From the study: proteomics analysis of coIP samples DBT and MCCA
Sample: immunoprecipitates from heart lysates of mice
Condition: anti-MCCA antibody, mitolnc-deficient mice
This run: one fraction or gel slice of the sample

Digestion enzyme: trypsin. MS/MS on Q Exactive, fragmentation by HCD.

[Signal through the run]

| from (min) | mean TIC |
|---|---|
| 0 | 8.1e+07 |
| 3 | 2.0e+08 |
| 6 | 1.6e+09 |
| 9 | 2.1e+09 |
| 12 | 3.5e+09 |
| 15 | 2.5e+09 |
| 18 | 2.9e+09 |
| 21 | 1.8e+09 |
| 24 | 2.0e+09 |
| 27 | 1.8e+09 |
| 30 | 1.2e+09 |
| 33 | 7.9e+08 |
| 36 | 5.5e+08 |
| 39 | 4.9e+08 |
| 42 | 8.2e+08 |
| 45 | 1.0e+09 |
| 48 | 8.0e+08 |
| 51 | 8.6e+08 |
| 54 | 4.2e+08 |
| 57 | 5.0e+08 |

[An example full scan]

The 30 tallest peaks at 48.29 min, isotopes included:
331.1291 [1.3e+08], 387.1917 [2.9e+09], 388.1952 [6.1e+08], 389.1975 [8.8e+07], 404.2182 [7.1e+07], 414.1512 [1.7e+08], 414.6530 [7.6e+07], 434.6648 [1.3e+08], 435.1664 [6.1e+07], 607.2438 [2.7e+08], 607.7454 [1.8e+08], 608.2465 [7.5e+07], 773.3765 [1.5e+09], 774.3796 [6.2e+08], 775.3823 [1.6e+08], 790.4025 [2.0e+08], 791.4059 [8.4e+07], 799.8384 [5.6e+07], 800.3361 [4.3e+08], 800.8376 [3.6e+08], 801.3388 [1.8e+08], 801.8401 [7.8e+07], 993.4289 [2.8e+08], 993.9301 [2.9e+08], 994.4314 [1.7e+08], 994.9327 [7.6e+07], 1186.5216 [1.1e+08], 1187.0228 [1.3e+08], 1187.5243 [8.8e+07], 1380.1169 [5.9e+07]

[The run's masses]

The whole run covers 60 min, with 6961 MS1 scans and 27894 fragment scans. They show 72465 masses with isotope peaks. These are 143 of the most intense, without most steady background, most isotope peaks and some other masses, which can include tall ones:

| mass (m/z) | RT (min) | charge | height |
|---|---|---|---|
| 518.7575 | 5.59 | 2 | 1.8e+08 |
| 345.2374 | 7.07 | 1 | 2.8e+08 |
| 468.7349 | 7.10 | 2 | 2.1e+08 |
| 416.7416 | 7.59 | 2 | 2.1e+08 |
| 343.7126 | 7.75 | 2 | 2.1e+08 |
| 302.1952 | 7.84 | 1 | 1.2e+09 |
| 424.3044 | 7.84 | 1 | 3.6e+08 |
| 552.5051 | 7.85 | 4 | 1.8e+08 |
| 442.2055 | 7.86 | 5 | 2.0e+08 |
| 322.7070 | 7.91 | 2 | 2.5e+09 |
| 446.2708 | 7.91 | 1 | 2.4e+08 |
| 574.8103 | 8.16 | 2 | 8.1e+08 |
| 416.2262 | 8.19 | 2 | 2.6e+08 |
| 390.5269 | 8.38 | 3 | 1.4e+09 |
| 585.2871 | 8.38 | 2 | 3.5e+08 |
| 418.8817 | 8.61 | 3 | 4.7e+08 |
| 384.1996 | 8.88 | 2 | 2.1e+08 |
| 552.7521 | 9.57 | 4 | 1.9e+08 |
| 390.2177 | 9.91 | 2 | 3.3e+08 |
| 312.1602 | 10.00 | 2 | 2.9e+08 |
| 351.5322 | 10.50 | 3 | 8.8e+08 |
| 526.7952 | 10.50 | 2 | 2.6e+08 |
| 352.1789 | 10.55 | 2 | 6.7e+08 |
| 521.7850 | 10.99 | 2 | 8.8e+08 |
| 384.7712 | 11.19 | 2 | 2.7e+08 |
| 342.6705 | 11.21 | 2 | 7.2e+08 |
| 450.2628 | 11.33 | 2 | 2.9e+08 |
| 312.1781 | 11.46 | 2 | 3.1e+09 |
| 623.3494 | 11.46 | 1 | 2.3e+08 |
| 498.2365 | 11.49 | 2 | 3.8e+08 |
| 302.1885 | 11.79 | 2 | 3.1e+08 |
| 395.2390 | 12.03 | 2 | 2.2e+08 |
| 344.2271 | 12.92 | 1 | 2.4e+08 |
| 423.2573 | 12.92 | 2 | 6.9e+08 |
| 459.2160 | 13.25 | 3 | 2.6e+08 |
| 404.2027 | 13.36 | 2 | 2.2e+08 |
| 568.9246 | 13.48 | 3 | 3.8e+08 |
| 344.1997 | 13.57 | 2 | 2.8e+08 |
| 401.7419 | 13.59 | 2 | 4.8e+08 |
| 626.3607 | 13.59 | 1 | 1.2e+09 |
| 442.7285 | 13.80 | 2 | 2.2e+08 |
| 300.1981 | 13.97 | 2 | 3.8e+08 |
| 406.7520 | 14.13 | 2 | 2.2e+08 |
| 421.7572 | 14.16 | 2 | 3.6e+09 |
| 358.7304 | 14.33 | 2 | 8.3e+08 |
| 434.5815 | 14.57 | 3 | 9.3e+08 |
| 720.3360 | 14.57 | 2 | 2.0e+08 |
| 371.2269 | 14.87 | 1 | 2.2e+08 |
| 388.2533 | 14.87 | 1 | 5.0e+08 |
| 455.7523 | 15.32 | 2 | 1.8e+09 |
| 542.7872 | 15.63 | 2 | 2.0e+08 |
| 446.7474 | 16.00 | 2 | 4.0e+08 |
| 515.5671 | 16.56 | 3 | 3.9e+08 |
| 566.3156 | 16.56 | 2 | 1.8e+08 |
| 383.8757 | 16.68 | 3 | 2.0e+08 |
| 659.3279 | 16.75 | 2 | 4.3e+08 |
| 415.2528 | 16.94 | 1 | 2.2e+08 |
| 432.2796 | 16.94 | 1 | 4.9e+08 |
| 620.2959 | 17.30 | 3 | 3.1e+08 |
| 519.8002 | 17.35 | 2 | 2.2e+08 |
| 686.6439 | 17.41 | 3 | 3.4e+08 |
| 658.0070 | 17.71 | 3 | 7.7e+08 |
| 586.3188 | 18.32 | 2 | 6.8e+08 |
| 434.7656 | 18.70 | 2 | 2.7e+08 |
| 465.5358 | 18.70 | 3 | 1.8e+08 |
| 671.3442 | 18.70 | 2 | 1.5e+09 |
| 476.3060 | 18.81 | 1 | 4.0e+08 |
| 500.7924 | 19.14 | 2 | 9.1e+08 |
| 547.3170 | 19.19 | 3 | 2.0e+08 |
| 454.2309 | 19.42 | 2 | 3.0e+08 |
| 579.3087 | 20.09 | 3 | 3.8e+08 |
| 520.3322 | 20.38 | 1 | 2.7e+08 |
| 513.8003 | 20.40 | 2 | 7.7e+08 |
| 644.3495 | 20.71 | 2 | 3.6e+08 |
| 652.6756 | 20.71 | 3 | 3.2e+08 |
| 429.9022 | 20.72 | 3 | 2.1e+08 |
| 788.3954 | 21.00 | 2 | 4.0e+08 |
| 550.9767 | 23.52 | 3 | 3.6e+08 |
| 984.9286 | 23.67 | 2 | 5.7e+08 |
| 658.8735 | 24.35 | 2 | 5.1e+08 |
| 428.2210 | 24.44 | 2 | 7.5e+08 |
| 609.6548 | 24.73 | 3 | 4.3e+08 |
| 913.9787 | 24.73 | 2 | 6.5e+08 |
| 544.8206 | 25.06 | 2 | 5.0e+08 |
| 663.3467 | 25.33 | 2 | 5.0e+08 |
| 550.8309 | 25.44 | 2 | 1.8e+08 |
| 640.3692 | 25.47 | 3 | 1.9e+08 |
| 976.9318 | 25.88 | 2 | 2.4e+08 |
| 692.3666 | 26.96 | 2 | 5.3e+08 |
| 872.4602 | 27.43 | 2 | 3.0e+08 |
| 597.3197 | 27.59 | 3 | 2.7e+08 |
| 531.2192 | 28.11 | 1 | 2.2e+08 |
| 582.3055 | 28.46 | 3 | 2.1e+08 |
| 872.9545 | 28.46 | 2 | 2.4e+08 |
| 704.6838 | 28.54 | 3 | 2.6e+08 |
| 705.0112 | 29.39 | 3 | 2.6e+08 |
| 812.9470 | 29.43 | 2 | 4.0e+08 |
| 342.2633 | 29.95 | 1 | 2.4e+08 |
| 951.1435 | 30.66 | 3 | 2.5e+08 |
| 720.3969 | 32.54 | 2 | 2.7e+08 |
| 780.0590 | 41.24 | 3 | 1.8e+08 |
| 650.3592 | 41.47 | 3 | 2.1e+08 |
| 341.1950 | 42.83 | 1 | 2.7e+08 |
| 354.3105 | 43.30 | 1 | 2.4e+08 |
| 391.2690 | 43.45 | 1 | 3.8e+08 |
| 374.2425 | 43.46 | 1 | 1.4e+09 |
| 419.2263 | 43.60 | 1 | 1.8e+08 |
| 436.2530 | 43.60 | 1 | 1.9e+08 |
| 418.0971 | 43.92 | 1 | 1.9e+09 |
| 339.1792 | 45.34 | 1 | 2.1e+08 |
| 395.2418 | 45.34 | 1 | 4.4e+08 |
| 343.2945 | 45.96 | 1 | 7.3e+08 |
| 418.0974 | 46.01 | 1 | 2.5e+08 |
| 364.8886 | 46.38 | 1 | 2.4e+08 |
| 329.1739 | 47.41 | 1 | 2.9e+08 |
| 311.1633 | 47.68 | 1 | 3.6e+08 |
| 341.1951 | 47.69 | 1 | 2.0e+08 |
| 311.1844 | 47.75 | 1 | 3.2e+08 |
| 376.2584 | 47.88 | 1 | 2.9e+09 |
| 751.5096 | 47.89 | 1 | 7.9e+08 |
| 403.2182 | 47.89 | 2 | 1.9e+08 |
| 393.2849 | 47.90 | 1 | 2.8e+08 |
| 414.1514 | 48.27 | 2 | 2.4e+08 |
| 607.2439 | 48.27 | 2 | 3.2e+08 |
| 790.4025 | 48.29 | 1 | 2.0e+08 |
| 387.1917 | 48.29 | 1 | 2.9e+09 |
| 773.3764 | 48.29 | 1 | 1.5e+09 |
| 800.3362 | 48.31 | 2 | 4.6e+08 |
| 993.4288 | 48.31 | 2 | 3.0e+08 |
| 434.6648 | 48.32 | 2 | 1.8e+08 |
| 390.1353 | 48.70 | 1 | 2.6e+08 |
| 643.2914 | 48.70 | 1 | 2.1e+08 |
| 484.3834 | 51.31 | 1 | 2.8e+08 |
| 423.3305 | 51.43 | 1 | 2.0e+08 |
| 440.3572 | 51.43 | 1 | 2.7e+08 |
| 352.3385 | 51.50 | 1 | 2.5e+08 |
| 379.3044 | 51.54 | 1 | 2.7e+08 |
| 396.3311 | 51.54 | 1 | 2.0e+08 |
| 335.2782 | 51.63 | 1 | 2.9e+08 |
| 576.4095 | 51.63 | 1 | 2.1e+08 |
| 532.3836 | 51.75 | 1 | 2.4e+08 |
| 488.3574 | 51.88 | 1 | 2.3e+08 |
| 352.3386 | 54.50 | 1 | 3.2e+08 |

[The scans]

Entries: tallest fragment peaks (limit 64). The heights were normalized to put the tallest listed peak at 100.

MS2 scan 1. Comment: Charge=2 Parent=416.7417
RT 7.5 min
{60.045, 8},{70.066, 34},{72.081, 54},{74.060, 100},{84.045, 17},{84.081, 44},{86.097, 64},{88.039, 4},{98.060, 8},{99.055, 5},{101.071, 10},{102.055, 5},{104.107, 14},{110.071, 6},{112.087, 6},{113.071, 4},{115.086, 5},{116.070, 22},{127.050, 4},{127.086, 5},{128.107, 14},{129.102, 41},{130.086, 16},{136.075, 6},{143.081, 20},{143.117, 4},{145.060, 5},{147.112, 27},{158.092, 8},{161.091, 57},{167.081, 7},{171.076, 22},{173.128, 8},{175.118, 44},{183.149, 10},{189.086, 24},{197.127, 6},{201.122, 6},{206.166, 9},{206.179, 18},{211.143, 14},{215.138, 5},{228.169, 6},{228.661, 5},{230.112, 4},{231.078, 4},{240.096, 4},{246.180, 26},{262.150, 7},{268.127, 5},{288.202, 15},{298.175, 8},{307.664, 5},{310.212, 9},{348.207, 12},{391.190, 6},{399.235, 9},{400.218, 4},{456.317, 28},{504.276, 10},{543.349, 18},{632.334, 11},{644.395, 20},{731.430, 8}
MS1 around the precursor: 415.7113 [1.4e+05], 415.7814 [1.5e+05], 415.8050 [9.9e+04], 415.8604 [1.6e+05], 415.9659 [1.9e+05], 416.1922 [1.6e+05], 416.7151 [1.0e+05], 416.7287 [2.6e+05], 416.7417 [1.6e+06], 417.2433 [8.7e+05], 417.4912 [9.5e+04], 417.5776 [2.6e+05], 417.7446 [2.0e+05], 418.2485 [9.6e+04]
Proposed peptide: TSTSPIVK
Probability: 99%
Close rivals: nothing close
Source protein: Igk protein (Igk, Q58EU8)
Assigned peaks:
S immonium 60.045
P immonium 70.066
V immonium 72.081
a1 74.060
K-NH3 immonium 84.081
L/I immonium 86.097
y1-H2O 129.102
y1-NH3 130.086
y1 147.112
a2 161.091
b2-H2O 171.076
internal PI-CO 183.149
b2 189.086
internal PI 211.143
y2-H2O 228.169
y4++ 228.661
y2 246.180
internal SPI 298.175
internal PIV 310.212
y4 456.317
y5 543.349
y6 644.395
y7 731.430

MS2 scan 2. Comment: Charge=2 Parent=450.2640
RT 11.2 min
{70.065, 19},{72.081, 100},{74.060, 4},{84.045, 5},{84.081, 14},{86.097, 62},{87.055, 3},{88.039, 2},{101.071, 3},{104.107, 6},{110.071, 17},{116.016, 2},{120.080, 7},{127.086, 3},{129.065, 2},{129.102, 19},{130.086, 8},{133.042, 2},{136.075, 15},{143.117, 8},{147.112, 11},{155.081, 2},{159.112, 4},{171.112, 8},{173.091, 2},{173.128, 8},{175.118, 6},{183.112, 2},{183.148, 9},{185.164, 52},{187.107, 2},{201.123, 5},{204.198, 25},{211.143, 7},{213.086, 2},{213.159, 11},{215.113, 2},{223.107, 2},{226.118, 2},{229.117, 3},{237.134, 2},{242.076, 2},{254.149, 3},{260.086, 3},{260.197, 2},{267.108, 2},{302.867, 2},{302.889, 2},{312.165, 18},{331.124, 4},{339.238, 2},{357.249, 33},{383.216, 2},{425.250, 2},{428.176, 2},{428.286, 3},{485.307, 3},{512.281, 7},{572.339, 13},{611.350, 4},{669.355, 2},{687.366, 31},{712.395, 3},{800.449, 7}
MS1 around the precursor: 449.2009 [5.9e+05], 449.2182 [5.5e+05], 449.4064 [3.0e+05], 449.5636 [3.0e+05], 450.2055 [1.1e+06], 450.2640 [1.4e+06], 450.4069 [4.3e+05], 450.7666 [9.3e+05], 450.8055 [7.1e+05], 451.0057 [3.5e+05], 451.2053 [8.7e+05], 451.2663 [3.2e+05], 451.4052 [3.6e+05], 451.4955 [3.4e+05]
Proposed peptide: VLDSGAPIK
Probability: 99%
Close rivals: nothing close
Source protein: ATP synthase F(1) complex catalytic subunit beta, mitochondrial (Atp5f1b, P56480)
Assigned peaks:
P immonium 70.065
V immonium 72.081
K-NH3 immonium 84.081
L/I immonium 86.097
D immonium 88.039
internal GA-CO 101.071
internal GA 129.065
y1-H2O 129.102
y1-NH3 130.086
y1 147.112
internal PI-CO 183.148
a2 185.164
internal LD-CO 201.123
internal PI 211.143
b2 213.159
internal GAP 226.118
internal LD 229.117
internal DSG-H2O 242.076
internal DSG 260.086
y2 260.197
internal DSGA 331.124
y3-H2O 339.238
y3 357.249
y4 428.286
y5 485.307
y6 572.339
y7-H2O 669.355
y7 687.366
y8 800.449

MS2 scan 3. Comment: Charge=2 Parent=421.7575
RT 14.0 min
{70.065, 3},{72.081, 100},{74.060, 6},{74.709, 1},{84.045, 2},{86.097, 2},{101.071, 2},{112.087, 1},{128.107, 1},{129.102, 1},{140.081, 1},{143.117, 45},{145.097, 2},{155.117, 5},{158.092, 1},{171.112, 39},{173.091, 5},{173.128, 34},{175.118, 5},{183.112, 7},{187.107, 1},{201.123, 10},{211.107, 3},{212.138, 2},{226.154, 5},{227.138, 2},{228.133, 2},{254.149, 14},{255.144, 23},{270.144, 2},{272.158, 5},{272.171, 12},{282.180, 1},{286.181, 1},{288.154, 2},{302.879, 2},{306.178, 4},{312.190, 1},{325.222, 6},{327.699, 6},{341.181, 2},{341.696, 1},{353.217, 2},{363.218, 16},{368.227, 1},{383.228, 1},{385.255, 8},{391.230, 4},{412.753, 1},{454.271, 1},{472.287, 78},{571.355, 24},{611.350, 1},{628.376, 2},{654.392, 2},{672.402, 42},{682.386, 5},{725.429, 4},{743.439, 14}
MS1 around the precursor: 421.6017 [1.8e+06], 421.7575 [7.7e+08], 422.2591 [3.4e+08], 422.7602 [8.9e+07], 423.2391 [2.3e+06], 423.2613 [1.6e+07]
Proposed peptide: VATVSLPR
Probability: 99%
Close rivals: nothing close
Source protein: Trypsin (P00761, Sus scrofa), a common contaminant
Assigned peaks:
P immonium 70.065
V immonium 72.081
T immonium 74.060
L/I immonium 86.097
R-NH3 immonium 112.087
a2 143.117
internal AT-CO 145.097
y1-NH3 158.092
b2 171.112
internal AT 173.091
internal TV-CO 173.128
y1 175.118
internal TV-H2O 183.112
internal VS 187.107
internal TV 201.123
y4-NH3++ 228.133
b3-H2O 254.149
y2-NH3 255.144
internal TVS-H2O 270.144
b3 272.158
y2 272.171
y5++ 286.181
internal TVS 288.154
y6-H2O++ 327.699
b4-H2O 353.217
y7-H2O++ 363.218
y3-NH3 368.227
y3 385.255
p-H2O++ 412.753
y4 472.287
y6-H2O 654.392
y6 672.402
y7-H2O 725.429
y7 743.439

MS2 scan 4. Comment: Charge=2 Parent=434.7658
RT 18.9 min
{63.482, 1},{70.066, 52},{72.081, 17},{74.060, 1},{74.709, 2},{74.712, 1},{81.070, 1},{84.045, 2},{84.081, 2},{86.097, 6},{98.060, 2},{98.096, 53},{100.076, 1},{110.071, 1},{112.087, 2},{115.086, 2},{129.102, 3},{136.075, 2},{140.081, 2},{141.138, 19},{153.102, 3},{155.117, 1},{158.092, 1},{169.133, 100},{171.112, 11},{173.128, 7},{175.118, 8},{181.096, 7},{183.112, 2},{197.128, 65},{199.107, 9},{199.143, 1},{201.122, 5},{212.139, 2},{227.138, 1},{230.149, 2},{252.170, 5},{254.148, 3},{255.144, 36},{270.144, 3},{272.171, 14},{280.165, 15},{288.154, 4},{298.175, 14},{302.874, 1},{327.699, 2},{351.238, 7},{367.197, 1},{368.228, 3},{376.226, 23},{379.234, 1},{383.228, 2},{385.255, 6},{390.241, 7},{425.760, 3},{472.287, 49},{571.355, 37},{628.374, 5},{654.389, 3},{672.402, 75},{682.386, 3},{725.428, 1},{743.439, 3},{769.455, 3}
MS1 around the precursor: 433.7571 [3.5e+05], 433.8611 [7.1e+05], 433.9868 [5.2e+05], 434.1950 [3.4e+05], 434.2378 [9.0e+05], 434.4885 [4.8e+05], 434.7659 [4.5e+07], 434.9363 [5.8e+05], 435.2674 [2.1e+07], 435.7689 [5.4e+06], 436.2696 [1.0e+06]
Proposed peptide: LSPVISPR
Probability: 75%
Close rivals: LSPVSIPR - 20%
Two adjacent residues could be the other way round.
Source protein: Phosphodiesterase (Pde4d, F6QFD1), if the peptide is right
Assigned peaks for the first candidate:
P immonium 70.066
V immonium 72.081
L/I immonium 86.097
R-NH3 immonium 112.087
y1-NH3 158.092
a2 173.128
y1 175.118
b2-H2O 183.112
b2 201.122
y2-NH3 255.144
y2 272.171
b3-H2O 280.165
b3 298.175
b4-H2O 379.234
p-H2O++ 425.760
y4 472.287
y5 571.355

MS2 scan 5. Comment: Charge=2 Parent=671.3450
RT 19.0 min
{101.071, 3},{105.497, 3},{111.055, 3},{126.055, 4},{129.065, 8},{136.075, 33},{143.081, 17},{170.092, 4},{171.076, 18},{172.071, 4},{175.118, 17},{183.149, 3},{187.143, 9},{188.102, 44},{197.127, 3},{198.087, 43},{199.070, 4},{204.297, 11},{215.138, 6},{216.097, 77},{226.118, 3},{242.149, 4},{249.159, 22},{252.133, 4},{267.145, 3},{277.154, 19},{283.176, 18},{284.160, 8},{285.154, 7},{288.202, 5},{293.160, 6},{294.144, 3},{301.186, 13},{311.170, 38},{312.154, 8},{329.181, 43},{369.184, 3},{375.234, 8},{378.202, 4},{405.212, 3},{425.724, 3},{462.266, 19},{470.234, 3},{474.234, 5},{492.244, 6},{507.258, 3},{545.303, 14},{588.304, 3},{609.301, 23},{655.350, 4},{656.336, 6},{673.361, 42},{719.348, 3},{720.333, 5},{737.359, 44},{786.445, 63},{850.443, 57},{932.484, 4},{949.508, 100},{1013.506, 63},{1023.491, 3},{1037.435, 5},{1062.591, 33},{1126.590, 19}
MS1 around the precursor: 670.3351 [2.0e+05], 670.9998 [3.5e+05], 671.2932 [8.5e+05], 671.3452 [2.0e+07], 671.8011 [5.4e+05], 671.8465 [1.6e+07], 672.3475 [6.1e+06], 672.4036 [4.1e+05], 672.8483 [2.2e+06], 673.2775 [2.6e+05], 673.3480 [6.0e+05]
Proposed peptide: NTLYLQM(+15.99)SSLR
Probability: 99%
Close rivals: nothing close
Source protein: Ig heavy chain V region 5-76 (P18529)
Assigned peaks:
Q immonium 101.071
Y immonium 136.075
y1 175.118
internal TL-CO 187.143
a2 188.102
internal TL-H2O 197.127
b2-H2O 198.087
b2-NH3 199.070
internal TL 215.138
b2 216.097
internal LQ 242.149
internal LY-CO 249.159
internal LY 277.154
y2 288.202
a3 301.186
b3-H2O 311.170
b3-NH3 312.154
b3 329.181
y6++ 369.184
y3 375.234
internal TLY 378.202
internal YLQ 405.212
y7++ 425.724
y4 462.266
b4-H2O 474.234
b4 492.244
y8++ 507.258
y5-CH4SO 545.303
b5-NH3 588.304
y5 609.301
y6-CH4SO 673.361
y6-H2O 719.348
y6-NH3 720.333
y6 737.359
y7-CH4SO 786.445
y7 850.443
y8-CH4SO 949.508
y8 1013.506
y9-CH4SO 1062.591
y9 1126.590

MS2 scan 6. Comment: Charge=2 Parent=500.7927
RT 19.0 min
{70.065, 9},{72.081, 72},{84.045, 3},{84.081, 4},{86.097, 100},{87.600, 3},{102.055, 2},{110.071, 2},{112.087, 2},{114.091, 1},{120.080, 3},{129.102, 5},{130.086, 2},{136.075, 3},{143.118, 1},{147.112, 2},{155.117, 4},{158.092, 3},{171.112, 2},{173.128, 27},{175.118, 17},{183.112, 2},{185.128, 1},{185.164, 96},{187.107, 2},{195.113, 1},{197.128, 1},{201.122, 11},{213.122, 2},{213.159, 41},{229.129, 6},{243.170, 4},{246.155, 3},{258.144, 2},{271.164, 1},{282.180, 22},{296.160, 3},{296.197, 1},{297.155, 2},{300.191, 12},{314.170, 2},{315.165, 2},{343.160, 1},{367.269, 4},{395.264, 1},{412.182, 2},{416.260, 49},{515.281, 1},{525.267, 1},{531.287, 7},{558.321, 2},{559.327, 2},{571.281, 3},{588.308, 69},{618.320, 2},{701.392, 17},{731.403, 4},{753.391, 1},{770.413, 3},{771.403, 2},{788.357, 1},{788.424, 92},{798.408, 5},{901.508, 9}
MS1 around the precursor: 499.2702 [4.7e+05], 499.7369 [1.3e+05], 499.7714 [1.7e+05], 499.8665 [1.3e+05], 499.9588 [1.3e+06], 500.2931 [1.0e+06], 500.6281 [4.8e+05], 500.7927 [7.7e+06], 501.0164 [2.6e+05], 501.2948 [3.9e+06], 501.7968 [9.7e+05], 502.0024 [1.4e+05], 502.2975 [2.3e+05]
Proposed peptide: VLSIGDGIAR
Probability: 99%
Close rivals: nothing close
Source protein: ATP synthase F(1) complex subunit alpha, mitochondrial (Atp5f1a, Q03265)
Assigned peaks:
V immonium 72.081
L/I immonium 86.097
R-NH3 immonium 112.087
internal IG-CO 143.118
y1-NH3 158.092
internal IG 171.112
internal LS-CO 173.128
y1 175.118
internal LS-H2O 183.112
internal IA 185.128
a2 185.164
internal LS 201.122
b2 213.159
y2-NH3 229.129
y2 246.155
internal SIG 258.144
b3-H2O 282.180
b3 300.191
internal IGDG 343.160
b4-H2O 395.264
y4 416.260
y5 531.287
y6-NH3 571.281
y6 588.308
y7 701.392
y8-H2O 770.413
y8-NH3 771.403
y8 788.424
y9 901.508

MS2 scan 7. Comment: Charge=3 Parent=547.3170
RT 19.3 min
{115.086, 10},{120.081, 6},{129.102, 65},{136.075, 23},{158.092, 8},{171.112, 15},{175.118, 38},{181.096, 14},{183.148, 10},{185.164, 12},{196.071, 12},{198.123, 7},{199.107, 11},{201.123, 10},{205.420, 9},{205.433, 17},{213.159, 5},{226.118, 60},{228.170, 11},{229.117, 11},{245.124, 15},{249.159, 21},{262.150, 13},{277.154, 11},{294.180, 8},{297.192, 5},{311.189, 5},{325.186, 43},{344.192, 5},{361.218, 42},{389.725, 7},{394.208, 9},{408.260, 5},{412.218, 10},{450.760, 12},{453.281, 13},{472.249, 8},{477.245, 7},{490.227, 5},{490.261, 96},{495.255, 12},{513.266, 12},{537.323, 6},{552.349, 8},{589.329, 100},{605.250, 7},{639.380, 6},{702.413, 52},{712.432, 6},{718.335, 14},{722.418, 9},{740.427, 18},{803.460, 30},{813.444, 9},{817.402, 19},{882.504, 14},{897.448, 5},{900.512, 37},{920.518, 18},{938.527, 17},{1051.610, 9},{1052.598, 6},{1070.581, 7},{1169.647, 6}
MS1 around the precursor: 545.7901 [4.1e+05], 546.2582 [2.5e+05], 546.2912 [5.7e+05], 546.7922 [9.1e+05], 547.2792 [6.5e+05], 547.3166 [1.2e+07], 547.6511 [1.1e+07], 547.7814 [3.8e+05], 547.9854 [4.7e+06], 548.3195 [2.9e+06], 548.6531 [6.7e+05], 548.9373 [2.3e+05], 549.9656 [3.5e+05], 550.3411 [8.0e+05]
Proposed peptide: KVPQVSTPTLVEVSR
Probability: 99%
Close rivals: nothing close
Source protein: Albumin (ALB, P02769, Bos taurus), a common contaminant
Assigned peaks:
y1-NH3 158.092
internal TP-CO 171.112
y1 175.118
internal TP-H2O 181.096
internal LV-CO 185.164
internal PQ-CO 198.123
internal TP 199.107
internal VE-CO 201.123
internal LV 213.159
internal PQ 226.118
b2 228.170
internal VE 229.117
y2-NH3 245.124
y2 262.150
b6-H2O++ 311.189
internal VPQ 325.186
y3-NH3 344.192
y3 361.218
internal PQVS 412.218
y8++ 450.760
b4 453.281
y4-H2O 472.249
y4 490.261
internal PQVST 513.266
b5 552.349
y5 589.329
b6 639.380
y6 702.413
a7 712.432
b7-H2O 722.418
b7 740.427
y7 803.460
y8-H2O 882.504
y8 900.512
b9-H2O 920.518
b9 938.527
b10 1051.610
y10-H2O 1070.581
y11-H2O 1169.647

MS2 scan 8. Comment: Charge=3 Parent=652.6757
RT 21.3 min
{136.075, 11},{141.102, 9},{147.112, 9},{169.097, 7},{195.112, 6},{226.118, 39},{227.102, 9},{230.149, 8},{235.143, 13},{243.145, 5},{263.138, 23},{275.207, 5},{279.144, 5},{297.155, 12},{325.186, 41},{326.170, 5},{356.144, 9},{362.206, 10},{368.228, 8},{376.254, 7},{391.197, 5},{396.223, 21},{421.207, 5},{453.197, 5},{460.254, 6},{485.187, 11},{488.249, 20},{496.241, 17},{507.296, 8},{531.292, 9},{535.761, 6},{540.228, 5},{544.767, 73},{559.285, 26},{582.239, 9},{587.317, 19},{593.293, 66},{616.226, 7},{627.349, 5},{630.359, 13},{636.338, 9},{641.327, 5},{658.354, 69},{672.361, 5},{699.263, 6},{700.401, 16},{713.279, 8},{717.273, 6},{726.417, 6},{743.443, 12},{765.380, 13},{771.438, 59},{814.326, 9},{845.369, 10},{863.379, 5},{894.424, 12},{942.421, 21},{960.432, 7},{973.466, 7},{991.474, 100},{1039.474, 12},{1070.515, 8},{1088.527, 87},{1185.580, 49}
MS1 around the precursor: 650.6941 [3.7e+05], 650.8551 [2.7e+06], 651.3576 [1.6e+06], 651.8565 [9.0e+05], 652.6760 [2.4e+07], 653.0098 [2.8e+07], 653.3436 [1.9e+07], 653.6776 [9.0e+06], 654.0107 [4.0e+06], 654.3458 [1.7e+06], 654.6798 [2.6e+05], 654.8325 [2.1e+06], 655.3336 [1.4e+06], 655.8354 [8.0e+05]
Proposed peptide: APQVYVLPPPEEEMTKK
Probability: 99%
Close rivals: nothing close
Source protein: Immunoglobulin heavy constant gamma 2A (Ighg2a, P01865) (or a close relative)
Assigned peaks:
Y immonium 136.075
a2 141.102
y1 147.112
b2 169.097
internal PP 195.112
internal PQ 226.118
internal PE 227.102
internal TK 230.149
internal VY-CO 235.143
internal VY 263.138
y2 275.207
b3-H2O 279.144
b3 297.155
internal PQV 325.186
internal PEE 356.144
internal VYV 362.206
a4 368.228
y3 376.254
internal QVY 391.197
b4 396.223
internal PPPE 421.207
internal PPEE 453.197
internal PEEE 485.187
internal PQVY 488.249
y8++ 496.241
y4 507.296
a5 531.292
y9-H2O++ 535.761
y9++ 544.767
b5 559.285
internal PPEEE 582.239
internal PQVYV 587.317
y10++ 593.293
internal PEEEM 616.226
a6 630.359
y5 636.338
b6-NH3 641.327
b6 658.354
internal PQVYVL 700.401
internal PPEEEM 713.279
internal PEEEMT 717.273
a7 743.443
y6 765.380
b7 771.438
y7 894.424
y8-H2O 973.466
y8 991.474
y9-H2O 1070.515
y9 1088.527
y10 1185.580

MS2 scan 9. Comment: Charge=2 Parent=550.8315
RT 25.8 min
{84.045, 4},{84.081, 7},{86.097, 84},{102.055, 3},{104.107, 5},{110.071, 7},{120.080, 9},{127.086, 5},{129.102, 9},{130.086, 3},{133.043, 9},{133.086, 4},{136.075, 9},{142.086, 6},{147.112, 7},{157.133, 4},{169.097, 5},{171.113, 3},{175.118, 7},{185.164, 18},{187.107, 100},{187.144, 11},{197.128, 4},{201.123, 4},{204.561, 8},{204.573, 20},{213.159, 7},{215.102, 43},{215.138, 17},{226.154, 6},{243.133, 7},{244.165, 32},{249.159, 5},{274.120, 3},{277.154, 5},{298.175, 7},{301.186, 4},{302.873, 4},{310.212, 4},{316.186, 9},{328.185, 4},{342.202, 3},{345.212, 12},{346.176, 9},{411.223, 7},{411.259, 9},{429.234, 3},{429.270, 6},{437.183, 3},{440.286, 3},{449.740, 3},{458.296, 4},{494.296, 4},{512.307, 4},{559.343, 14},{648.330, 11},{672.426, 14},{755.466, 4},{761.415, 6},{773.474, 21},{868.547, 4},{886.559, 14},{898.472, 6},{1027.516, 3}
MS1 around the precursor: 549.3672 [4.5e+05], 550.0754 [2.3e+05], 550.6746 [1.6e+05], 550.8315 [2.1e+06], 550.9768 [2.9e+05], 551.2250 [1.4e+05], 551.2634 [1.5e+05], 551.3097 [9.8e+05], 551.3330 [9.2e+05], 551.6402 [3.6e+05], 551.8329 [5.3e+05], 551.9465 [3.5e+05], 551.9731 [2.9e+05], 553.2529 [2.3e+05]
Proposed peptide: DVLTITLTPK
Probability: 99%
Close rivals: nothing close
Source protein: MAb 31C6 heavy chain (HC, A0A0B6VMB2)
Assigned peaks:
K-NH3 immonium 84.081
L/I immonium 86.097
y1-H2O 129.102
y1-NH3 130.086
y1 147.112
internal VL-CO 185.164
a2 187.107
internal LT-CO 187.144
internal LT-H2O 197.128
internal VL 213.159
b2 215.102
internal LT 215.138
y2-H2O 226.154
y2 244.165
internal TIT-H2O 298.175
internal TIT 316.186
b3 328.185
y3 345.212
b4-H2O 411.223
b4 429.234
internal LTIT 429.270
y4-H2O 440.286
y4 458.296
y5 559.343
y6 672.426
y7-H2O 755.466
y7 773.474
y8-H2O 868.547
y8 886.559

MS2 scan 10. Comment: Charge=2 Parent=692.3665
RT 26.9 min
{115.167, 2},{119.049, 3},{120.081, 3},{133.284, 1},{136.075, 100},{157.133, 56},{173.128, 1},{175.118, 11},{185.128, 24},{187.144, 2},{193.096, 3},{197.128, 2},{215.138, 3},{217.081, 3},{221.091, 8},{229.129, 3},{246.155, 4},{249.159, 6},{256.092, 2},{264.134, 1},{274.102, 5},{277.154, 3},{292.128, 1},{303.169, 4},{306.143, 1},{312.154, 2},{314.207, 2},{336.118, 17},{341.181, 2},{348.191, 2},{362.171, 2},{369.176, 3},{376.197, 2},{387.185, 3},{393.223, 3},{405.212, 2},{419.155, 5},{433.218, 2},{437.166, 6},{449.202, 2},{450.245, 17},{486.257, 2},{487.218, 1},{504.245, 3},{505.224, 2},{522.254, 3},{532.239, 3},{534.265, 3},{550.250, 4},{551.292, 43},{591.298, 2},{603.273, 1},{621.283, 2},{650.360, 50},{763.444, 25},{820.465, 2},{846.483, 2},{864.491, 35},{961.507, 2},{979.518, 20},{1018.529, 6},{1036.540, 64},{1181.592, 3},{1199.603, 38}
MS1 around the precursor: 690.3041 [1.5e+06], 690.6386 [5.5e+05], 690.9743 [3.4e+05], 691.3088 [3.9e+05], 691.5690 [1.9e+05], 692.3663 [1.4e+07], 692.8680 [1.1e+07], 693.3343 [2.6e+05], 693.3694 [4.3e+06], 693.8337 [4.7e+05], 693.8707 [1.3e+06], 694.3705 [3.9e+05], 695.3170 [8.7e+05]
Proposed peptide: ALYGDTLVTGFAR
Probability: 99%
Close rivals: nothing close
Source protein: Methylcrotonoyl-CoA carboxylase beta chain, mitochondrial (Mccc2, Q3ULD5)
Assigned peaks:
F immonium 120.081
Y immonium 136.075
a2 157.133
y1 175.118
b2 185.128
internal TL-CO 187.144
internal YG-CO 193.096
internal TL-H2O 197.128
internal TL 215.138
internal DT 217.081
internal YG 221.091
y2-NH3 229.129
y2 246.155
internal LY-CO 249.159
internal GDT-H2O 256.092
internal GDT 274.102
internal LY 277.154
internal TGF 306.143
internal TLV 314.207
internal YGD 336.118
b3 348.191
y3-NH3 376.197
internal GDTL 387.185
y3 393.223
b4 405.212
y4-NH3 433.218
internal YGDT 437.166
internal LYGD 449.202
y4 450.245
y5-NH3 534.265
y5 551.292
y11-H2O++ 591.298
b6-H2O 603.273
b6 621.283
y6 650.360
y7 763.444
y8-H2O 846.483
y8 864.491
y9-H2O 961.507
y9 979.518
y10-H2O 1018.529
y10 1036.540
y11-H2O 1181.592
y11 1199.603

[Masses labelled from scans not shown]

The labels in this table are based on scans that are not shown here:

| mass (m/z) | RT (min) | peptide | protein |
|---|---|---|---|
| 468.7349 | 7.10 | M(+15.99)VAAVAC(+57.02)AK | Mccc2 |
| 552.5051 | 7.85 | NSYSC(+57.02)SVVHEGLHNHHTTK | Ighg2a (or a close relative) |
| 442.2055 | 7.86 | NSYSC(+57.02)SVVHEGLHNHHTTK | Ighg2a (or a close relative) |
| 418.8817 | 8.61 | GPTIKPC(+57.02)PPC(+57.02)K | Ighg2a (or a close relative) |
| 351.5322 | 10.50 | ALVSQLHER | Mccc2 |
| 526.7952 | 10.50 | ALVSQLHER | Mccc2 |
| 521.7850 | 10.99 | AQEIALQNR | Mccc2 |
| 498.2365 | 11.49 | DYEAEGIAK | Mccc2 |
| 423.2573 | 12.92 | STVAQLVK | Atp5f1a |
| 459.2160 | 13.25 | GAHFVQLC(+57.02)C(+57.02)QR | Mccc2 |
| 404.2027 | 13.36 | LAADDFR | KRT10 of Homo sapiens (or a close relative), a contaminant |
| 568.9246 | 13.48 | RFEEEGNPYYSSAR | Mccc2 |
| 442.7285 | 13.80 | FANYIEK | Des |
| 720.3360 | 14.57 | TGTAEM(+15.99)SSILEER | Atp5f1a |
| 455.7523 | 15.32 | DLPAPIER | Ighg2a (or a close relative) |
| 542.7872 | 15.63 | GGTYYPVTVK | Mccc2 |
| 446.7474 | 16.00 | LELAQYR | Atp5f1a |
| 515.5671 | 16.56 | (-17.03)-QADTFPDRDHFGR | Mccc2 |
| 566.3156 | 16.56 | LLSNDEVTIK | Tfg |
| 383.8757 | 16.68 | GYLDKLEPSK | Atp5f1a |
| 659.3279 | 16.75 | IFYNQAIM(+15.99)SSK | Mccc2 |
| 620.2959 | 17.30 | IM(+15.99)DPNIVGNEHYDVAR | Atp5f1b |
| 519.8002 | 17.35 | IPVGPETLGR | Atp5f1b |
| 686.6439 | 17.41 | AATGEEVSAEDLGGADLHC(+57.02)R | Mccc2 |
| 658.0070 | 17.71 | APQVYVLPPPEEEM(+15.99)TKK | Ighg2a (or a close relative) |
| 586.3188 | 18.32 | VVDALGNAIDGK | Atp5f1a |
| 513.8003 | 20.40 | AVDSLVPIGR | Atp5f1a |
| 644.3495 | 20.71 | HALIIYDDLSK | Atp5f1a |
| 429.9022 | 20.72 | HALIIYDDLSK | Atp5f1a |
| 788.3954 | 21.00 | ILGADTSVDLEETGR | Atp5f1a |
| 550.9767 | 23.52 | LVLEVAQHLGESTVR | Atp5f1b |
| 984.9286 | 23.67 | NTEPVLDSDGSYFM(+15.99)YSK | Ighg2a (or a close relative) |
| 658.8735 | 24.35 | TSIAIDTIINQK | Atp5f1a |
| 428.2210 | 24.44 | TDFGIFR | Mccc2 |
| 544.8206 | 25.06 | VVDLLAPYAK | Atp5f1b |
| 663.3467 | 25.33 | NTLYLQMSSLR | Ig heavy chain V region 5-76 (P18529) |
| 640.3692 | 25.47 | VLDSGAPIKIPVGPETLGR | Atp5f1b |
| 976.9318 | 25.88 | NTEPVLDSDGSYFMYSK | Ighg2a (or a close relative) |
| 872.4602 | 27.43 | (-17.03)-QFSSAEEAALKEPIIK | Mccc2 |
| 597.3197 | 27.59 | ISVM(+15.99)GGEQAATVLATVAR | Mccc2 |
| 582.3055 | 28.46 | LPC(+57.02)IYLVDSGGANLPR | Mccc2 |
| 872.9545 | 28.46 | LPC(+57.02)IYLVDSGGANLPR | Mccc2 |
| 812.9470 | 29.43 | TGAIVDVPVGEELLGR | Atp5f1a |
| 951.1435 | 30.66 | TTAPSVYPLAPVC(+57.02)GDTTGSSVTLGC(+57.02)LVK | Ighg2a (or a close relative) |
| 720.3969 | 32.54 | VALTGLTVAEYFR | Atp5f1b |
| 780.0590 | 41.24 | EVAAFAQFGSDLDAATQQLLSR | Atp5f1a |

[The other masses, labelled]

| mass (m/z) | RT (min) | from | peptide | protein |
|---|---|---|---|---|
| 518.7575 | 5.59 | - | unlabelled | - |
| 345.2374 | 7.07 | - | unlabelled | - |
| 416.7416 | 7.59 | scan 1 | TSTSPIVK | Igk |
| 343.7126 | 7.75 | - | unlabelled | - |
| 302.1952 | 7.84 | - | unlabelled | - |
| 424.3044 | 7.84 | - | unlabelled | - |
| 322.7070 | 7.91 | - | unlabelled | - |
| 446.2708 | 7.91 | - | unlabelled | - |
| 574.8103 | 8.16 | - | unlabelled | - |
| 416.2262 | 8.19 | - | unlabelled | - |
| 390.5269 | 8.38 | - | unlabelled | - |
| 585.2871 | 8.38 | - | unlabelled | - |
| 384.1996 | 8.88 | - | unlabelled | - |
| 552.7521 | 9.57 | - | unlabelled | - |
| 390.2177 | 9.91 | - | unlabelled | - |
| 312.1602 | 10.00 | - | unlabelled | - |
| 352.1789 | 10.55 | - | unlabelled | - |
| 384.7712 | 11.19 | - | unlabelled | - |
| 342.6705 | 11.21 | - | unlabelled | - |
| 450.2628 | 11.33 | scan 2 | VLDSGAPIK | Atp5f1b |
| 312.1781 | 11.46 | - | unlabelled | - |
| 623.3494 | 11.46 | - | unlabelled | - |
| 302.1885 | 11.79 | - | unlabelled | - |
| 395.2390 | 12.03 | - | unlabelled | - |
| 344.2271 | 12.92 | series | likely a PEG-type polymer or detergent, in a series 44.026 Da apart in neutral mass | - |
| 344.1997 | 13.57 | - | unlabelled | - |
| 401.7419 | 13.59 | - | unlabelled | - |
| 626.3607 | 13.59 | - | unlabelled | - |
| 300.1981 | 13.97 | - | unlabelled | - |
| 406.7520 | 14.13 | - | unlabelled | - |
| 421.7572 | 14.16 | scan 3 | VATVSLPR | Trypsin (P00761) of Sus scrofa, a contaminant |
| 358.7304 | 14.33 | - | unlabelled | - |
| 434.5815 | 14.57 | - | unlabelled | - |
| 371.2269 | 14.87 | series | likely a PEG-type polymer or detergent, in a series 44.026 Da apart in neutral mass | - |
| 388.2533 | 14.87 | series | likely a PEG-type polymer or detergent, in a series 44.026 Da apart in neutral mass | - |
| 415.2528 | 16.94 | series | likely a PEG-type polymer or detergent, in a series 44.026 Da apart in neutral mass | - |
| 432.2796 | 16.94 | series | likely a PEG-type polymer or detergent, in a series 44.026 Da apart in neutral mass | - |
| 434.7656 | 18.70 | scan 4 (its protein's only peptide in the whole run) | LSPVISPR (uncertain) | Pde4d, if the peptide is right (rests on one peptide) |
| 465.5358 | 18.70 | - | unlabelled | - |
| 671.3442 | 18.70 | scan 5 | NTLYLQM(+15.99)SSLR | Ig heavy chain V region 5-76 (P18529) |
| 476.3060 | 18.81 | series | likely a PEG-type polymer or detergent, in a series 44.026 Da apart in neutral mass | - |
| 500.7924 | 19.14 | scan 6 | VLSIGDGIAR | Atp5f1a |
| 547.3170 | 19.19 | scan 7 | KVPQVSTPTLVEVSR | ALB of Bos taurus, a contaminant |
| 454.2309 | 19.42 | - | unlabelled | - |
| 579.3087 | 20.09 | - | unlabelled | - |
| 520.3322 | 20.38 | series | likely a PEG-type polymer or detergent, in a series 44.026 Da apart in neutral mass | - |
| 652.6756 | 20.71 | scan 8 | APQVYVLPPPEEEMTKK | Ighg2a (or a close relative) |
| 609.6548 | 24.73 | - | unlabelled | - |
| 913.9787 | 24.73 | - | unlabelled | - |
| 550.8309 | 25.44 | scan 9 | DVLTITLTPK | MAb 31C6 heavy chain (A0A0B6VMB2) |
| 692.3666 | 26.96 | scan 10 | ALYGDTLVTGFAR | Mccc2 |
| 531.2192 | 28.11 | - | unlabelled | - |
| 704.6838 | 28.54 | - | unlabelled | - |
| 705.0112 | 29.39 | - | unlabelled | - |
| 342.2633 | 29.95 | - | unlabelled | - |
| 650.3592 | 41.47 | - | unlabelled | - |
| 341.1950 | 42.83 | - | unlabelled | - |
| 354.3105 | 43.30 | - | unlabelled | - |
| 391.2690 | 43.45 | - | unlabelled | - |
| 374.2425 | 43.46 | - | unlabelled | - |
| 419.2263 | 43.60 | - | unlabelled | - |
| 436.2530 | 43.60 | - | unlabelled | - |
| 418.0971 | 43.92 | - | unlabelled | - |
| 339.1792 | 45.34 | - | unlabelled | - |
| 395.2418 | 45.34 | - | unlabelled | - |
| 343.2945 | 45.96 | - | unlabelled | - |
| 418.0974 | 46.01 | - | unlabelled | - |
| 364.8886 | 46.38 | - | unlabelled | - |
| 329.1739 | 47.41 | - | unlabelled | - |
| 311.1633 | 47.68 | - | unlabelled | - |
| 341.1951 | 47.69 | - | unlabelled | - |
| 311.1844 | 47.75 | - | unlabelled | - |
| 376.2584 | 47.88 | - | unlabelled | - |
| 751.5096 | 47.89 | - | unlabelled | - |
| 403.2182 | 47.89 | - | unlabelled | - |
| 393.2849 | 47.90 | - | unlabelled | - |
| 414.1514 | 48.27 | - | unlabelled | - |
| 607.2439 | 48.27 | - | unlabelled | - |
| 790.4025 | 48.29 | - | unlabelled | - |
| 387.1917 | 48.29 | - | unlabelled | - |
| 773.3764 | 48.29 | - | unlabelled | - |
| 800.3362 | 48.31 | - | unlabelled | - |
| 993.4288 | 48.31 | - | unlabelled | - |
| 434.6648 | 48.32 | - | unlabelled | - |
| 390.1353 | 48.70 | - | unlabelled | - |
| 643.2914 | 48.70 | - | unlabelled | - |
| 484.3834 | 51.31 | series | likely a PEG-type polymer or detergent, in a series 44.026 Da apart in neutral mass | - |
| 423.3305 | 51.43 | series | likely a PEG-type polymer or detergent, in a series 44.026 Da apart in neutral mass | - |
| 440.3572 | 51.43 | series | likely a PEG-type polymer or detergent, in a series 44.026 Da apart in neutral mass | - |
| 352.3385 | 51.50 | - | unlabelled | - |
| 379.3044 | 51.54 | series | likely a PEG-type polymer or detergent, in a series 44.026 Da apart in neutral mass | - |
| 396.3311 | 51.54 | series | likely a PEG-type polymer or detergent, in a series 44.026 Da apart in neutral mass | - |
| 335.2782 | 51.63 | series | likely a PEG-type polymer or detergent, in a series 44.026 Da apart in neutral mass | - |
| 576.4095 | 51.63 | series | likely a PEG-type polymer or detergent, in a series 44.026 Da apart in neutral mass | - |
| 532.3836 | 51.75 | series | likely a PEG-type polymer or detergent, in a series 44.026 Da apart in neutral mass | - |
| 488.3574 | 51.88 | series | likely a PEG-type polymer or detergent, in a series 44.026 Da apart in neutral mass | - |
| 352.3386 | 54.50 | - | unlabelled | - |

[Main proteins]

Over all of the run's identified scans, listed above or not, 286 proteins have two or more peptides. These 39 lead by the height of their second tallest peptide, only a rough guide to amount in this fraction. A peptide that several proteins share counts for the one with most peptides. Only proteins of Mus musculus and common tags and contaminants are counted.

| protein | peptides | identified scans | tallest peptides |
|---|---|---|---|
| Immunoglobulin heavy constant gamma 2A (Ighg2a, P01865) (or a close relative) | 61 | 311 | 1.8e+09 1.5e+09 7.7e+08 |
| Methylcrotonoyl-CoA carboxylase beta chain, mitochondrial (Mccc2, Q3ULD5) | 70 | 470 | 8.8e+08 8.8e+08 7.5e+08 |
| ATP synthase F(1) complex subunit alpha, mitochondrial (Atp5f1a, Q03265) | 72 | 344 | 9.1e+08 7.7e+08 6.9e+08 |
| ATP synthase F(1) complex catalytic subunit beta, mitochondrial (Atp5f1b, P56480) | 46 | 239 | 5.0e+08 4.2e+08 3.6e+08 |
| Ighg protein (Ighg, Q91Z05) | 11 | 27 | 4.2e+08 2.4e+08 5.2e+07 |
| Keratin, type I cytoskeletal 10 (KRT10, P13645, Homo sapiens), a common contaminant | 38 | 93 | 2.2e+08 2.2e+08 1.6e+08 |
| Desmin (Des, P31001) | 35 | 130 | 2.2e+08 2.1e+08 1.7e+08 |
| Albumin (ALB, P02769, Bos taurus), a common contaminant | 54 | 157 | 2.2e+08 2.0e+08 1.6e+08 |
| MAb 31C6 heavy chain (HC, A0A0B6VMB2) | 23 | 53 | 2.1e+08 1.8e+08 6.0e+07 |
| Keratin, type II cytoskeletal 1 (KRT1, P04264, Homo sapiens), a common contaminant | 47 | 133 | 1.7e+08 1.6e+08 1.4e+08 |
| ADP/ATP translocase 1 (Slc25a4, P48962) | 22 | 51 | 1.5e+08 1.3e+08 1.1e+08 |
| TFG protein (Tfg, Q9Z1A1) | 14 | 38 | 1.8e+08 1.1e+08 2.6e+07 |
| Trifunctional enzyme subunit beta, mitochondrial (Hadhb, Q99JY0) | 30 | 64 | 8.9e+07 8.5e+07 8.0e+07 |
| Vimentin (Vim, P20152) | 41 | 100 | 9.8e+07 7.2e+07 6.4e+07 |
| Sarcalumenin (Srl, Q7TQ48) | 33 | 80 | 7.6e+07 6.7e+07 6.0e+07 |
| Keratin, type II cytoskeletal 2 epidermal (KRT2, P35908, Homo sapiens), a common contaminant | 37 | 62 | 8.7e+07 6.2e+07 6.2e+07 |
| Titin (Ttn, A2ASS6) | 3 | 3 | 1.3e+08 6.1e+07 1.1e+06 |
| Trypsin (P00761, Sus scrofa), a common contaminant | 10 | 55 | 3.6e+09 4.7e+07 1.8e+07 |
| Tubulin beta-4B chain (Tubb4b, P68372) | 25 | 68 | 7.3e+07 4.5e+07 3.2e+07 |
| Elongation factor 1-alpha 1 (Eef1a1, P10126) | 13 | 20 | 4.9e+07 4.0e+07 3.4e+07 |
| Keratin, type I cytoskeletal 9 (KRT9, P35527, Homo sapiens), a common contaminant | 30 | 55 | 1.1e+08 3.8e+07 3.7e+07 |
| RNA-binding protein FUS (Fus, P56959) | 10 | 24 | 4.8e+07 3.8e+07 1.7e+07 |
| Tubulin alpha-4A chain (Tuba4a, P68368) | 20 | 50 | 5.6e+07 3.7e+07 2.6e+07 |
| Heterogeneous nuclear ribonucleoprotein K (Hnrnpk, P61979) | 20 | 47 | 4.8e+07 3.4e+07 2.6e+07 |
| Igh protein (Igh, Q6PJA7) | 10 | 11 | 6.2e+07 3.4e+07 2.6e+07 |
| Succinate dehydrogenase [ubiquinone] flavoprotein subunit, mitochondrial (Sdha, Q8K2B3) | 28 | 43 | 3.7e+07 3.3e+07 3.1e+07 |
| Myosin-6 (Myh6, Q02566) | 86 | 112 | 4.1e+07 3.2e+07 2.0e+07 |
| Heterogeneous nuclear ribonucleoprotein L (Hnrnpl, Q8R081) | 19 | 34 | 3.3e+07 3.2e+07 2.2e+07 |
| Very long-chain specific acyl-CoA dehydrogenase, mitochondrial (Acadvl, P50544) | 40 | 67 | 3.1e+07 3.1e+07 2.8e+07 |
| Ig-like domain-containing protein (Q9D8L4) | 11 | 29 | 1.3e+08 3.1e+07 1.6e+07 |
| Fibromodulin (Fmod, P50608) | 11 | 23 | 3.3e+07 3.0e+07 2.1e+07 |
| Ribonuclease inhibitor (Rnh1, Q91VI7) | 6 | 8 | 8.6e+07 2.9e+07 2.5e+07 |
| Actin, alpha cardiac muscle 1 (Actc1, P68033) (or a close relative) | 15 | 19 | 3.5e+07 2.7e+07 2.0e+07 |
| Igh protein (Igh-VJ558, Q99KA4) | 12 | 27 | 2.6e+09 2.5e+07 2.1e+07 |
| Ig heavy chain V region 5-76 (P18529) | 2 | 19 | 1.5e+09 2.5e+07 |
| Elongation factor 1-alpha 2 (Eef1a2, P62631) | 5 | 11 | 2.6e+07 2.4e+07 9.8e+06 |
| Methylcrotonoyl-CoA carboxylase subunit alpha, mitochondrial (Mccc1, Q99MR8) | 35 | 46 | 2.6e+07 2.3e+07 2.2e+07 |
| Albumin (Alb, P07724) | 24 | 35 | 3.3e+07 2.3e+07 2.0e+07 |
| Heterogeneous nuclear ribonucleoprotein H (Hnrnph1, O35737) | 15 | 33 | 7.6e+07 2.2e+07 1.7e+07 |